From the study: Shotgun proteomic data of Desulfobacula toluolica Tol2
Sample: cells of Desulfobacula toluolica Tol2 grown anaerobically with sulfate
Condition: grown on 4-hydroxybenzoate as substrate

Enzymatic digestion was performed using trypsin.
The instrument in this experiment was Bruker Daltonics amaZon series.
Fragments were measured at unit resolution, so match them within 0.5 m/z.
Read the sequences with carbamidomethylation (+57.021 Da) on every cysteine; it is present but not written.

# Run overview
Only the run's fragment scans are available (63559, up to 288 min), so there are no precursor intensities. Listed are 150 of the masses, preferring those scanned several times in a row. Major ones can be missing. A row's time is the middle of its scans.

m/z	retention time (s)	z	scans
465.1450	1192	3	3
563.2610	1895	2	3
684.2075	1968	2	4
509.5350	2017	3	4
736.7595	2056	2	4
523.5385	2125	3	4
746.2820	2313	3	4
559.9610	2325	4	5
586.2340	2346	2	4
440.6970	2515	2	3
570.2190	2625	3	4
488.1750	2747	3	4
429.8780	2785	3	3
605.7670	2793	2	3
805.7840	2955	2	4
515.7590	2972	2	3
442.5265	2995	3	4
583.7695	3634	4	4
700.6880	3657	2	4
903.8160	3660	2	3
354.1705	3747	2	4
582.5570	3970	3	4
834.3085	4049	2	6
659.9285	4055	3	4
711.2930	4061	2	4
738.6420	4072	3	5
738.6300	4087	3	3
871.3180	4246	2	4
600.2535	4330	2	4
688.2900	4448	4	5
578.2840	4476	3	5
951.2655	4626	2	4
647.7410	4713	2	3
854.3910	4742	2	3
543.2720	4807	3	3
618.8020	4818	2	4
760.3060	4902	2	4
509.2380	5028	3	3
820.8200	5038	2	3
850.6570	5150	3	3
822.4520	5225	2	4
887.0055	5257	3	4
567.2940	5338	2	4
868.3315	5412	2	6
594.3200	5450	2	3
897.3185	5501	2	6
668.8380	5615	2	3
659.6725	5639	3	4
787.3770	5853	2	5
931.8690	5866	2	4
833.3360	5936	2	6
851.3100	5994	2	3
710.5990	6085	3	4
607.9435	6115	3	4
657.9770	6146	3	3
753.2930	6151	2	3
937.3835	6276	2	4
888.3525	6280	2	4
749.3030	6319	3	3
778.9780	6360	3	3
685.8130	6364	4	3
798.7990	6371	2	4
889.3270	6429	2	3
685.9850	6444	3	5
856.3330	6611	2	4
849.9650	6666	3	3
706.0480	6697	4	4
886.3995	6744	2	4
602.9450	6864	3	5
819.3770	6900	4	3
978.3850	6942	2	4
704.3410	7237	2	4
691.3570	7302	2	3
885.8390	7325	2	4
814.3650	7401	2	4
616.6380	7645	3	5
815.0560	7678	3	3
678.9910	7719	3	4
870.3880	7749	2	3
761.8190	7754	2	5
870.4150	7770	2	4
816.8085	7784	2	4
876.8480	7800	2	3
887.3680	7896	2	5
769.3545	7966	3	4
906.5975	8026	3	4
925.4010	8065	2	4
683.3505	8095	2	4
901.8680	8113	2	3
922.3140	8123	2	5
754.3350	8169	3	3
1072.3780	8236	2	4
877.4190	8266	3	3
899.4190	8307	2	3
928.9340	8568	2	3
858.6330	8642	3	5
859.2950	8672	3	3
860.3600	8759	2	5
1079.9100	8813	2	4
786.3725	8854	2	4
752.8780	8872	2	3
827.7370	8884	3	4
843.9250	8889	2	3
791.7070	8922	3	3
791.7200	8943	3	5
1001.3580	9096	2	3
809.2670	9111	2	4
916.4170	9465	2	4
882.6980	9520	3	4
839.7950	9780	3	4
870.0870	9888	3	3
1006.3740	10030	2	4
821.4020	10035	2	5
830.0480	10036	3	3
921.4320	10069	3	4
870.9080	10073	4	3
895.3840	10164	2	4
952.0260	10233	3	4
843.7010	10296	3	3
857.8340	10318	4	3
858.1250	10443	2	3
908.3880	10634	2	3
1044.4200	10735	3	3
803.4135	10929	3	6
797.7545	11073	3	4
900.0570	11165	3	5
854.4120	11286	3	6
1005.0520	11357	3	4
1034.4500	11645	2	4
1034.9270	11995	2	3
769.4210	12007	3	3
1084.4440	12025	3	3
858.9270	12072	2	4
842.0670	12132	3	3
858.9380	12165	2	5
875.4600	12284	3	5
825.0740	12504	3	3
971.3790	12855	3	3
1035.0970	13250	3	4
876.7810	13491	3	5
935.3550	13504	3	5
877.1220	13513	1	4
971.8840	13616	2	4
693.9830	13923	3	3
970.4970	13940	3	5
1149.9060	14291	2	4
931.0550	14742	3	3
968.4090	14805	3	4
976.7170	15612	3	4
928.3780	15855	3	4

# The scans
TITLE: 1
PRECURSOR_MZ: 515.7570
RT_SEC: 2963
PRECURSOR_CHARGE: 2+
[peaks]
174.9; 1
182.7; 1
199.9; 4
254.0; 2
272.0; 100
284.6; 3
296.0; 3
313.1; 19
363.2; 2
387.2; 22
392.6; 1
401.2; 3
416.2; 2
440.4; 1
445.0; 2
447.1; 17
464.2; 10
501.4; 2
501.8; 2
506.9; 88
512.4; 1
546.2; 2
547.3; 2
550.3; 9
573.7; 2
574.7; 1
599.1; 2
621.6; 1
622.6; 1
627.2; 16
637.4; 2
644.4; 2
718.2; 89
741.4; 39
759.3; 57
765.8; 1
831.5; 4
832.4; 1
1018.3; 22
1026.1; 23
Assignments: 272.0 y2 +PR, 387.2 y3 +D, 550.3 y4 +Y, 718.2 y6 +PA, 831.5 y7 +L, 416.2 y7^2, 199.9 b2 +QA, 313.1 b3 +L, 759.3 b7, 296.0 b3-17, 464.2 b5-17, 627.2 b6-17, 741.4 b7-18, 506.9 precursor-18^2, 832.4 y7 iso1
Assignment: QALPAYDPR
Confidence: almost certain
Protein: Aor6: tungsten-containing aldehyde:ferredoxin oxidoreductase (aor6, K0NHX8)

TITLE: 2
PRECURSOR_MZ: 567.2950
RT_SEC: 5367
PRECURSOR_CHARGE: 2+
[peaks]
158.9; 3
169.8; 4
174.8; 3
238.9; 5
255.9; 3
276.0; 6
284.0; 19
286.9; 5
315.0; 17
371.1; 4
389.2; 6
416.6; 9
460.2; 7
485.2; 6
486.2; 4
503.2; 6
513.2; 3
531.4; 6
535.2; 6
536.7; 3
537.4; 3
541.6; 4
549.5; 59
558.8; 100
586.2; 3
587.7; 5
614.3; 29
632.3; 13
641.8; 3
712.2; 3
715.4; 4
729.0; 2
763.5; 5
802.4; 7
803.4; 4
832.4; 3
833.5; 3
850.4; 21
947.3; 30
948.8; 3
Assignments: 276.0 y2 +TR, 389.2 y3 +I, 460.2 y4 +A, 531.4 y5 +A, 632.3 y6 +T, 763.5 y7 +M, 850.4 y8 +S, 947.3 y9 +P, 284.0 b2 +WP, 513.2 y5-18, 614.3 y6-18, 832.4 y8-18, 833.5 y8-17, 416.6 y8-18^2
Assignment: WPSMTAAITR
Confidence: almost certain
Protein: DsrB: sulfite reductase, dissimilatory-type, beta subunit (dsrB, K0NCW7)

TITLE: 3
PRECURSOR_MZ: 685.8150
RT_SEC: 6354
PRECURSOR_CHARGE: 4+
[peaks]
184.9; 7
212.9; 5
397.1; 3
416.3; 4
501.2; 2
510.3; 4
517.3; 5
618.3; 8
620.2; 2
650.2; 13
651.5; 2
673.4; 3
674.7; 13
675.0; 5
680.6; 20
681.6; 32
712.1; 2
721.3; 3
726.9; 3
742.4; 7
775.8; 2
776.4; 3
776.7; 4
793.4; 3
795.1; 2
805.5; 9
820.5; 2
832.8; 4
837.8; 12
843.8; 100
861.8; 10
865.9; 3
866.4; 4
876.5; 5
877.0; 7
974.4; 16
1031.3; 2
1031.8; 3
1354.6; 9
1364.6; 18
Assignments: 416.3 y4, 517.3 y5 +T, 793.4 y7 +IY, 397.1 y7^2, 510.3 y9^2 +PE, 1354.6 y12 +DYG, 726.9 y13^2 +P, 805.5 y21^3, 843.8 y22^3 +D, 876.5 y23^3 +V, 832.8 b14^2, 861.8 b15^2 +G, 974.4 b17^2 +PE, 650.2 b17^3, 776.4 y7-17, 837.8 y22-17^3 or y22-18^3, 681.6 precursor-18^4
Assignment: LVDGSEHMEYKPDYGPEIYTGLVK
Confidence: almost certain
Protein: Carboxyl transferase (TOL2_C38230, K0NC06)

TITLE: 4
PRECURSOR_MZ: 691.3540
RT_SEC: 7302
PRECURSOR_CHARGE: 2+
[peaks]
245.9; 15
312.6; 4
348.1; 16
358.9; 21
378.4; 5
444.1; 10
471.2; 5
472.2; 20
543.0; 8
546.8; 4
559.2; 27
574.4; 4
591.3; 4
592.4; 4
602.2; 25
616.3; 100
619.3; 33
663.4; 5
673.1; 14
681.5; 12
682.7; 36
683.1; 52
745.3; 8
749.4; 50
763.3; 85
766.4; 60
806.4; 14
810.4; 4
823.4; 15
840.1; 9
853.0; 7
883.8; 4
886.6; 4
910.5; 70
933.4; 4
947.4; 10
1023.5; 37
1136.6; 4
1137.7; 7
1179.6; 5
Assignments: 348.1 y4, 559.2 y6 +PN, 616.3 y7 +G, 763.3 y8 +F, 910.5 y9 +F, 1023.5 y10 +L, 1136.6 y11 +I, 245.9 b2 +MN, 472.2 b4 +IL, 619.3 b5 +F, 766.4 b6 +F, 823.4 b7 +G, 745.3 y8-18, 602.2 b5-17, 806.4 b7-17, 591.3 a5, 444.1 y5-18 or a4, 682.7 precursor-18^2
Assignment: MNILFFGPNGSGK
Confidence: almost certain
Protein: Adenylate kinase (adk, K0NFQ6)

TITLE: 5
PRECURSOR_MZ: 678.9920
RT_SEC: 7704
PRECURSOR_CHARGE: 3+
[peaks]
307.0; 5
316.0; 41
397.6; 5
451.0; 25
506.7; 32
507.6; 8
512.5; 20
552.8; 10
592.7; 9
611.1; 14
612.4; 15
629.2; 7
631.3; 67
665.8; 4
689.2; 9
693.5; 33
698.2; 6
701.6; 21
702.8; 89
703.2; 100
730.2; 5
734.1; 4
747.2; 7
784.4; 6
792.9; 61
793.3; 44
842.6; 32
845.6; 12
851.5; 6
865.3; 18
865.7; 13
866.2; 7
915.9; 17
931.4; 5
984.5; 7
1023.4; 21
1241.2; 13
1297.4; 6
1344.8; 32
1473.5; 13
Assignments: 631.3 y5, 316.0 y5^2, 397.6 y6^2 +Y, 851.5 y7 +G, 1023.4 y9 +N[+0.9840]G, 512.5 y9^2, 792.9 y14^2, 842.6 y15^2 +V, 915.9 y16^2 +F, 451.0 b4, 506.7 b9^2, 592.7 b11^2 +N[+0.9840]G, 703.2 b13^2 +GY, 865.3 b16^2 +PLD, 552.8 y10-18^2, 612.4 b12-18^2, 611.1 y11^2 or y16^3
Assignment: GFFVPEHVVN[+0.9840]GGYPLDMR
Confidence: almost certain
Protein: sulfate adenylyltransferase (sat2, K0NRF4)

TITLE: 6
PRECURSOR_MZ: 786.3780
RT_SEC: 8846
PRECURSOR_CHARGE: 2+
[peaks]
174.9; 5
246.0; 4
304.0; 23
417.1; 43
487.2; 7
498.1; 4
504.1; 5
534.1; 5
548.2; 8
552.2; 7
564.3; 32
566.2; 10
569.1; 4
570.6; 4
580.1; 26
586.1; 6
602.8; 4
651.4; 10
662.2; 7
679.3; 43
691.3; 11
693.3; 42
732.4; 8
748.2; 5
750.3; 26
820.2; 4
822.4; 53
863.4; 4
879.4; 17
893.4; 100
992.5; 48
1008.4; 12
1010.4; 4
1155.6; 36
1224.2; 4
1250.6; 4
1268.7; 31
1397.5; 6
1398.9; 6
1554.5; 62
Assignments: 304.0 y2 +ER, 564.3 y4 +FI, 693.3 y5 +E, 822.4 y6 +E, 893.4 y7 +A, 992.5 y8 +V, 1155.6 y9 +Y, 580.1 b5, 679.3 b6 +V, 750.3 b7 +A, 879.4 b8 +E, 1008.4 b9 +E, 1268.7 b11 +FI, 1397.5 b12 +E, 732.4 b7-18, 1250.6 b11-18, 552.2 a5, 651.4 a6, 417.1 b4 or y3
Assignment: MGLDYVAEEFIER
Confidence: almost certain
Protein: BamB1: aldehyde:ferredoxin oxidoreductase (bamB1, K0N372)

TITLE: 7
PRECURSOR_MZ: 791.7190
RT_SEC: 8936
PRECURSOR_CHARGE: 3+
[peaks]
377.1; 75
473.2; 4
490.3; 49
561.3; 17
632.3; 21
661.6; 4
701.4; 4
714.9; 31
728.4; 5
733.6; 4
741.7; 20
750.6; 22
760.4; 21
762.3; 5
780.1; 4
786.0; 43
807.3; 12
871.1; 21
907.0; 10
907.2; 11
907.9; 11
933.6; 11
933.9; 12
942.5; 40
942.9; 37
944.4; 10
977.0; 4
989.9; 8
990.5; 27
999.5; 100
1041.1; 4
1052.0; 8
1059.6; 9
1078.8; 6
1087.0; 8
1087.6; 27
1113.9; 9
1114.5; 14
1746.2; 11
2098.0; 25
Assignments: 377.1 y3 +TEK, 490.3 y4 +I, 561.3 y5 +A, 632.3 y6 +A, 760.4 y7 +Q, 1059.6 y10 +DAI, 1052.0 y19^2, 1087.0 y20^2 +A, 714.9 b13^2, 750.6 b14^2 +A, 807.3 b15^2 +I, 871.1 b16^2 +Q, 907.2 b17^2 +A, 942.5 b18^2 +A, 999.5 b19^2 +I, 2098.0 b20 +T, 1114.5 b21^2 +E, 741.7 b14-18^2, 933.6 b18-18^2, 989.9 b19-18^2, 944.4 y9 or y17^2, 786.0 precursor-18^3
Assignment: TVASQSDFHLDLDAIQAAITEK
Confidence: almost certain
Protein: Aminotransferase (aspC, K0NIN9)

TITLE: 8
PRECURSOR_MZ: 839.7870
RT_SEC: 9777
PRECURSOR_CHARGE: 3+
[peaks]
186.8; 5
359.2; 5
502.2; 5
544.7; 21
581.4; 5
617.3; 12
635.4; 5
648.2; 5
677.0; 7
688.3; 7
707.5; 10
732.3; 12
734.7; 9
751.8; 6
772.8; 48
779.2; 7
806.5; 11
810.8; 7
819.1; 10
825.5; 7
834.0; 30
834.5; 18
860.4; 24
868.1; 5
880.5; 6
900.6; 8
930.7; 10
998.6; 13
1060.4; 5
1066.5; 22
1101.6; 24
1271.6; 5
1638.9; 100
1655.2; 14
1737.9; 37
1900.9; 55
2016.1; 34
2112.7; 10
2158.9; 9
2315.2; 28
Assignments: 359.2 y3 +IVK, 732.3 y6 +LME, 860.4 y7 +K, 544.7 y9^2 +LD, 707.5 y12^2 +PID, 1638.9 y14 +PK, 1737.9 y15 +V, 1900.9 y16 +Y, 2016.1 y17 +D, 1066.5 y18^2 +D, 1101.6 y19^2 +A, 734.7 y19^3, 2315.2 y20 +L, 772.8 y20^3, 806.5 y21^3 +T, 502.2 b5, 617.3 b6 +D, 2158.9 b19, 810.8 y14-18^2, 834.0 precursor-18^3
Assignment: TTLADDYVPKPIDLDKLMEIVK
Confidence: almost certain
Protein: Two component system response regulator (TOL2_C25690, K0NL74)

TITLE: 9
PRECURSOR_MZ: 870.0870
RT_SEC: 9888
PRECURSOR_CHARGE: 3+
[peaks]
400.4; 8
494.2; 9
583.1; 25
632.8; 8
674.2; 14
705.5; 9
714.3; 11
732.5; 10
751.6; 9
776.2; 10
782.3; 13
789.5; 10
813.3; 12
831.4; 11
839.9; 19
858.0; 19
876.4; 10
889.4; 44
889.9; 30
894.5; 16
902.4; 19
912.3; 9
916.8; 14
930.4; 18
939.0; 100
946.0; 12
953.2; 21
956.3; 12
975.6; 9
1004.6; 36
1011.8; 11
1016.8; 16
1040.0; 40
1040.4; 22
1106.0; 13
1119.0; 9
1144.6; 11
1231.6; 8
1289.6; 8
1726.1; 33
Assignments: 894.5 y8, 632.8 y12^2, 782.3 y15^2 +EVA, 839.9 y16^2 +D, 889.4 y17^2 +V, 939.0 y18^2 +V, 1004.6 y19^2 +M, 1040.0 y20^2 +A, 1119.0 y22^2 +SA, 789.5 y23^3 +E, 732.5 b7, 831.4 b8 +V, 930.4 b9 +V, 858.0 b17^2, 956.3 b19^2 +VP, 494.2 y4-18, 876.4 y8-18, 975.6 y9-18, 583.1 b6-18, 714.3 b7-18, 813.3 b8-18, 912.3 b9-18, 902.4 a9
Assignment: EIESAAMVVDEVAEAAVVPVSHDIK
Confidence: highly likely
Protein: Acetate--CoA ligase (acsA4, K0NKF8)

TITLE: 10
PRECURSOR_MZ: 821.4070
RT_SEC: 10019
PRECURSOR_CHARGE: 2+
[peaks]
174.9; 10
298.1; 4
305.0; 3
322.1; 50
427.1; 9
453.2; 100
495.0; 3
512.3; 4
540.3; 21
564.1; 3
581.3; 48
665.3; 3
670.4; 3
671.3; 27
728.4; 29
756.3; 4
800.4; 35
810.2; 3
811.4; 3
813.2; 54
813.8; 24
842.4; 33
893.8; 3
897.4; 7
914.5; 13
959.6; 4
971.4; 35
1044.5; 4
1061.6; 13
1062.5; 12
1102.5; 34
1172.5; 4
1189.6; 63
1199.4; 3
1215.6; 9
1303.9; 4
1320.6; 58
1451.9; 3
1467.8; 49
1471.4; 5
Assignments: 322.1 y2 +FR, 453.2 y3 +M, 581.3 y4 +Q, 728.4 y5 +F, 842.4 y6 +N, 971.4 y7 +E, 1102.5 y8 +M, 1215.6 y9 +L, 665.3 y10^2 +I, 427.1 b4, 540.3 b5 +L, 671.3 b6 +M, 800.4 b7 +E, 914.5 b8 +N, 1061.6 b9 +F, 1189.6 b10 +Q, 1320.6 b11 +M, 1467.8 b12 +F, 305.0 y2-17, 897.4 b8-17, 1044.5 b9-17, 1172.5 b10-17, 512.3 a5, 813.2 precursor-17^2
Assignment: ALEILMENFQMFR
Confidence: almost certain
Protein: AprA: adenylylsulfate reductase, alpha subunit (aprA, K0ND09)

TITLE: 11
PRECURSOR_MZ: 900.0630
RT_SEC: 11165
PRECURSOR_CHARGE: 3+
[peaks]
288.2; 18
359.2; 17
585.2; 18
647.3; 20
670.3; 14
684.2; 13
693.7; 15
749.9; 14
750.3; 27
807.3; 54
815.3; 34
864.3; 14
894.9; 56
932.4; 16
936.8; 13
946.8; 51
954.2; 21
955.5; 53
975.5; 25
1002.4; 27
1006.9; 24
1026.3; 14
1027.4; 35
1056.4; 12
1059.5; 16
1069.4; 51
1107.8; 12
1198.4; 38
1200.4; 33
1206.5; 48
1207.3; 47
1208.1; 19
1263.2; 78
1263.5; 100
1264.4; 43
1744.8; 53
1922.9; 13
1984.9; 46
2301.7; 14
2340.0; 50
Assignments: 288.2 y2 +LR, 359.2 y3 +A, 647.3 y5 +CQ, 807.3 y6 +C, 954.2 y7 +F, 1069.4 y8 +D, 1200.4 y9 +M, 693.7 b12^2, 749.9 b13^2 +I, 815.3 b14^2 +M, 1744.8 b15 +D, 946.8 b16^2 +F, 1026.3 b17^2 +C, 2340.0 b19 +CQ, 684.2 b12-18^2
Assignment: IDIDPTKVEMGWIMDFCCQALR
Confidence: highly likely
Protein: Formate--tetrahydrofolate ligase (fhs, K0NKT5)

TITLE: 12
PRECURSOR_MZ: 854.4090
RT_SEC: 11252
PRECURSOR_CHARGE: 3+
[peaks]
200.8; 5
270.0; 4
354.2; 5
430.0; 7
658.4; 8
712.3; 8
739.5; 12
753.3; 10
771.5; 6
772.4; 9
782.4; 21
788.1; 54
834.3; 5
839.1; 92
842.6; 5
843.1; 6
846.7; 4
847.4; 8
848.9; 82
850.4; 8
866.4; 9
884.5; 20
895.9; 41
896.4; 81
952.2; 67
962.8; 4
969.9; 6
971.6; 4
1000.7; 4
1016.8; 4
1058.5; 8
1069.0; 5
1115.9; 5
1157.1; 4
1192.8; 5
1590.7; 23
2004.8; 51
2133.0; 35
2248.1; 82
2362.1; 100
Assignments: 739.5 y13^2, 1590.7 y14 +I, 839.1 y15^2 +S, 896.4 y16^2 +L, 2004.8 y18 +TI, 2133.0 y19 +Q, 2248.1 y20 +D, 788.1 y21^3 +L, 658.4 b6, 771.5 b7 +I, 884.5 b8 +L, 971.6 b9 +S, 866.4 b8-18, 753.3 b7-18 or b20^3
Assignment: SLLDQTILSIDETLDEDAFHSAK
Confidence: highly likely
Protein: Nicotinate-nucleotide--dimethylbenzimidazole phosphoribosyltransferase (cobT, K0NCE1)

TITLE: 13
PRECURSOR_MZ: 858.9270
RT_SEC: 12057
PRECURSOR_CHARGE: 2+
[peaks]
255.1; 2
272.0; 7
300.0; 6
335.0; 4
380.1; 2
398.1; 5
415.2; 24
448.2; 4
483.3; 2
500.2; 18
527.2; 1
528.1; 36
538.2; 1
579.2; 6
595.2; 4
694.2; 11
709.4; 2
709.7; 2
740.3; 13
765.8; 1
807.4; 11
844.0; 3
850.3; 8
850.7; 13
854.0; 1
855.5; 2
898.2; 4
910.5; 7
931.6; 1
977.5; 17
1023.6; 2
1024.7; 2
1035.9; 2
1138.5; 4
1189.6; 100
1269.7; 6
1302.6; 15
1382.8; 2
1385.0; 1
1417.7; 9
Assignments: 335.0 y2 +CR, 448.2 y3 +L, 579.2 y4 +M, 694.2 y5 +D, 807.4 y6 +L, 977.5 y8 +GI, 1189.6 y10 +PD, 595.2 y10^2, 1302.6 y11 +I, 1417.7 y12 +D, 709.4 y12^2, 300.0 b2 +WI, 415.2 b3 +D, 528.1 b4 +I, 740.3 b6 +PD, 910.5 b8 +GI, 1023.6 b9 +L, 1138.5 b10 +D, 1269.7 b11 +M, 1382.8 b12 +L, 398.1 b3-17, 272.0 a2, 500.2 a4, 850.7 precursor-17^2, 1024.7 b9 iso1
Assignment: WIDIPDGILDMLCR
Confidence: almost certain
Protein: Tryptophan synthase beta chain (trpB, K0NCF8)

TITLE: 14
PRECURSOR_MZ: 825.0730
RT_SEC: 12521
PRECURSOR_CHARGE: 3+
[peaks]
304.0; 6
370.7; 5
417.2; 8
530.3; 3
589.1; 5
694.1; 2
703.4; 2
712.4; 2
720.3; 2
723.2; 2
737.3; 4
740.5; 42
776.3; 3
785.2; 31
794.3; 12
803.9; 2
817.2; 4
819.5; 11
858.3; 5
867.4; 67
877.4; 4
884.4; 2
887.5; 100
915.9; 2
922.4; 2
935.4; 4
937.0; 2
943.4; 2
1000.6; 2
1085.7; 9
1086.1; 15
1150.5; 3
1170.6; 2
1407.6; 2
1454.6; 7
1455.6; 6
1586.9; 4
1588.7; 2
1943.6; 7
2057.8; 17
Assignments: 304.0 y2 +ER, 417.2 y3 +L, 530.3 y4 +L, 740.5 y6 +PL, 370.7 y6^2, 887.5 y7 +F, 1000.6 y8 +L, 776.3 y13^2, 877.4 y15^2 +SD, 943.4 y16^2 +M, 589.1 b6, 720.3 b7 +M, 922.4 b9 +SD, 1170.6 b11 +FT, 737.3 b14^2 +SES, 1586.9 b15 +L, 794.3 b15^2, 867.4 b16^2 +F, 1086.1 b20^2, 1150.5 b21^2 +E, 785.2 b15-18^2, 858.3 b16-18^2, 819.5 precursor-18^3
Assignment: YGGIVVMSDFTSESLFPLLLER
Confidence: highly likely
Protein: CdhE: CO dehydrogenase/acetyl-CoA synthase complex, gamma subunit (cdhE, K0NHK3)

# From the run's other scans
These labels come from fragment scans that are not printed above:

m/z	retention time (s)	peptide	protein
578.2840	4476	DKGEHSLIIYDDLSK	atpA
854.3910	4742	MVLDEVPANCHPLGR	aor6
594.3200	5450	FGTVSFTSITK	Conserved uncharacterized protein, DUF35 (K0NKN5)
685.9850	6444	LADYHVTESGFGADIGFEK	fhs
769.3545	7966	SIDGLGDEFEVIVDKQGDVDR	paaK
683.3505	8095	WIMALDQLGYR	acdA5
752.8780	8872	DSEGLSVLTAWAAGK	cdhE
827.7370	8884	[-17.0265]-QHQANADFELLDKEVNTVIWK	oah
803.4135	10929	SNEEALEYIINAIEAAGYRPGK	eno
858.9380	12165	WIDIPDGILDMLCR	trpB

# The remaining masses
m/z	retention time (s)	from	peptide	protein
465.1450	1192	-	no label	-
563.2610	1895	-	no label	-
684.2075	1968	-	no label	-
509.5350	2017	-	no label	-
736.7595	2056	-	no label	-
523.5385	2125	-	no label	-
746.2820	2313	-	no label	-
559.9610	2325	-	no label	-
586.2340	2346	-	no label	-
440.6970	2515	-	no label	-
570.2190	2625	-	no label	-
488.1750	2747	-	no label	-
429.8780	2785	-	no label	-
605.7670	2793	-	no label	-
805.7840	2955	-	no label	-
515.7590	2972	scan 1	QALPAYDPR	aor6
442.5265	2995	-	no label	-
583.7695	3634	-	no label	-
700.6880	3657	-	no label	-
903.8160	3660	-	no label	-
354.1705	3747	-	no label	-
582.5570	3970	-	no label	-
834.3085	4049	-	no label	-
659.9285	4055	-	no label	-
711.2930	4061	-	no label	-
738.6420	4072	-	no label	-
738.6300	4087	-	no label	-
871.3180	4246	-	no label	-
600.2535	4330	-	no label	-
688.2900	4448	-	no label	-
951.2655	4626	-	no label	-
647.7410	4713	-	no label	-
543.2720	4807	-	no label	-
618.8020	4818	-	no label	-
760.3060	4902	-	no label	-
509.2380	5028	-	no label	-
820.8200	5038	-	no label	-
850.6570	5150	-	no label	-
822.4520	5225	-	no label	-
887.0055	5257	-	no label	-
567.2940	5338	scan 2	WPSMTAAITR	dsrB
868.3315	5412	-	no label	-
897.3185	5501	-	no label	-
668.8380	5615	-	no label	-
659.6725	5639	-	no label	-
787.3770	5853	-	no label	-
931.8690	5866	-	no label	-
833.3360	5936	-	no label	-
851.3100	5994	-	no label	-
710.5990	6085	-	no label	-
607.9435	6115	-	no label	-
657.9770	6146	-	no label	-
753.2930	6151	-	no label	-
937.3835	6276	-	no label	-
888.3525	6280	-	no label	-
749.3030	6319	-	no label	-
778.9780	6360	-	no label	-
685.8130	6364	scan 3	LVDGSEHMEYKPDYGPEIYTGLVK	Carboxyl transferase (K0NC06)
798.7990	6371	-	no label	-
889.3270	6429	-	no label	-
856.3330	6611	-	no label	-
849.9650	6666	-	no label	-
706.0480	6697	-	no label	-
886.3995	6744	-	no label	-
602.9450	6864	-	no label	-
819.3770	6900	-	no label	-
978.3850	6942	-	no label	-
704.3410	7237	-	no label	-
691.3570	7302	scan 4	MNILFFGPNGSGK	adk
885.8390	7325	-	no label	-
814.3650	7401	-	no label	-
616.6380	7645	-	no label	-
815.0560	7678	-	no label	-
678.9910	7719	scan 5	GFFVPEHVVN[+0.9840]GGYPLDMR	sat2
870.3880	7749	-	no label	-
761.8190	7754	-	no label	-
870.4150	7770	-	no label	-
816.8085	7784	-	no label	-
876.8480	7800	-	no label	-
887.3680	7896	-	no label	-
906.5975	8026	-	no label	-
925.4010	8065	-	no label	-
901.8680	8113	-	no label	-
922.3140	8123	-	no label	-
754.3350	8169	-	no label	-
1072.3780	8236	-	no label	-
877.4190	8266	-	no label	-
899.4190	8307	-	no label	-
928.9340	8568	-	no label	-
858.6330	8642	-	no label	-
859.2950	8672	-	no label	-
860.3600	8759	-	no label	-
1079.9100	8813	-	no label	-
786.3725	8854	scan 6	MGLDYVAEEFIER	bamB1
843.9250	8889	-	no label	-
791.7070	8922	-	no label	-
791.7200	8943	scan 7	TVASQSDFHLDLDAIQAAITEK	aspC
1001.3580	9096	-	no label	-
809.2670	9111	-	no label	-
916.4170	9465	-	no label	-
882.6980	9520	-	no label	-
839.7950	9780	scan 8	TTLADDYVPKPIDLDKLMEIVK	Two component system response regulator (K0NL74)
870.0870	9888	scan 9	EIESAAMVVDEVAEAAVVPVSHDIK	acsA4
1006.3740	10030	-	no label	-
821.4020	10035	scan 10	ALEILMENFQMFR	aprA
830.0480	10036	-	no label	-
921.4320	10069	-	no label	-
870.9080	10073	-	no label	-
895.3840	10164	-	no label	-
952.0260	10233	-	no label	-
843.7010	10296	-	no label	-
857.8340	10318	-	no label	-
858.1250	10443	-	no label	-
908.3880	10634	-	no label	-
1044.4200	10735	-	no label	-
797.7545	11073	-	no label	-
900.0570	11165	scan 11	IDIDPTKVEMGWIMDFCCQALR	fhs
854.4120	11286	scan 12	SLLDQTILSIDETLDEDAFHSAK	cobT
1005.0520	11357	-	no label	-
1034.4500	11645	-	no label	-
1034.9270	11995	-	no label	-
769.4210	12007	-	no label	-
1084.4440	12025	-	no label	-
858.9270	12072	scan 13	WIDIPDGILDMLCR	trpB
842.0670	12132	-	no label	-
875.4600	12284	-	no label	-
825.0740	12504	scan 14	YGGIVVMSDFTSESLFPLLLER	cdhE
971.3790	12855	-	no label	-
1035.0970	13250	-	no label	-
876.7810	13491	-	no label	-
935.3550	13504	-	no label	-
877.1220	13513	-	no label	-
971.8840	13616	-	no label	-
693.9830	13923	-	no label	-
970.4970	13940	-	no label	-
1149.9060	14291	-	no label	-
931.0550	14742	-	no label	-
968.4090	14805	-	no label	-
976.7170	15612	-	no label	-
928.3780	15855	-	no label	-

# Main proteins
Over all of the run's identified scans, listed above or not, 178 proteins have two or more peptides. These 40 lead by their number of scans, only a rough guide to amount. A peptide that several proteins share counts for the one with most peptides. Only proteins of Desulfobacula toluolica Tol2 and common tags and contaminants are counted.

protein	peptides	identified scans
AprA: adenylylsulfate reductase, alpha subunit (aprA, K0ND09)	20	96
Chaperonin GroEL (groL, K0NLE7)	12	48
DUF4214 domain-containing protein (TOL2_C14170, K0NFB3)	15	35
6-oxocyclohex-1-ene-1-carbonyl-CoA hydratase (oah, K0NCL4)	11	34
sulfate adenylyltransferase (sat2, K0NRF4)	15	30
Formate--tetrahydrofolate ligase (fhs, K0NKT5)	10	30
BamB1: aldehyde:ferredoxin oxidoreductase (bamB1, K0N372)	16	29
DsrB: sulfite reductase, dissimilatory-type, beta subunit (dsrB, K0NCW7)	10	28
DsrA: sulfite reductase, dissimilatory-type, subunit alpha (dsrA, K0ND70)	14	26
Aor6: tungsten-containing aldehyde:ferredoxin oxidoreductase (aor6, K0NHX8)	11	23
QmoB: predicted quinone interacting membrane bound oxidoreductase, subunit B (qmoB, K0NFV0)	14	22
Aor3: aldehyde ferredoxin oxidoreductase (aor3, K0ND00)	13	22
Adenylate kinase (adk, K0NFQ6)	10	22
Carboxyl transferase (TOL2_C38230, K0NC06)	11	20
MetH: 5-methyltetrahydrofolate corrinoid/iron-sulfur protein methyltransferase (metH, K0NKT0)	6	19
Conserved uncharacterized protein (TOL2_C21810, K0NNK0)	11	18
HdlA7: heterodisulfide reductase-like protein, iron-sulfur subunit (hdlA7, K0NPG0)	14	17
Pyruvate:ferredoxin oxidoreductase (nifJ, K0NT64)	12	17
Adh3: iron-containing alcohol dehydrogenase (adh3, K0NQ24)	12	17
Enoyl-CoA hydratase/isomerase related to dienoyl-CoA hydratase (TOL2_C38220, K0NPB9)	8	17
AcdA5: acyl-CoA dehydrogenase (acdA5, K0NPC2)	6	15
ATP synthase subunit alpha (atpA, K0NGQ8)	10	14
Tryptophan synthase beta chain (trpB, K0NCF8)	7	14
Methylenetetrahydrofolate reductase (metF4, K0N9S6)	7	14
inorganic diphosphatase (ppaC, K0NEB5)	9	13
ATP synthase subunit beta (atpD, K0NN55)	7	13
CdhE: CO dehydrogenase/acetyl-CoA synthase complex, gamma subunit (cdhE, K0NHK3)	7	13
HdlA6: heterodisulfide reductase-like protein, iron-sulfur subunit (hdlA6, K0N9I1)	9	12
Elongation factor Tu (tuf2, K0NNP6)	7	11
propanoyl-CoA C-acyltransferase (TOL2_C11420, K0NE83)	7	11
BamE1: predicted heterodisulfide reductase, iron-sulfur subunit A (bamE1, K0NCX2)	6	11
ATP synthase gamma chain (atpG, K0NG51)	7	10
Enolase (eno, K0N7R0)	5	10
Had: 6-hydroxycyclohex-1-ene-1-carboxyl-CoA dehydrogenase (had, K0NFR9)	5	10
PadB1: phenylacetyl-CoA:acceptor oxidoreductase, subunit B (padB1, K0N2N7)	8	9
Carbon monoxide dehydrogenase (cdhA, K0NEL0)	7	9
Pal: predicted phenylalanine ammonia-lyase (pal, K0N7R8)	7	9
PycB: pyruvate carboxylase, subunit B (pycB, K0NAT6)	6	9
Bifunctional protein FolD (folD, K0NHK9)	6	9
Probable periplasmic serine endoprotease DegP-like (degP, K0NJQ0)	5	8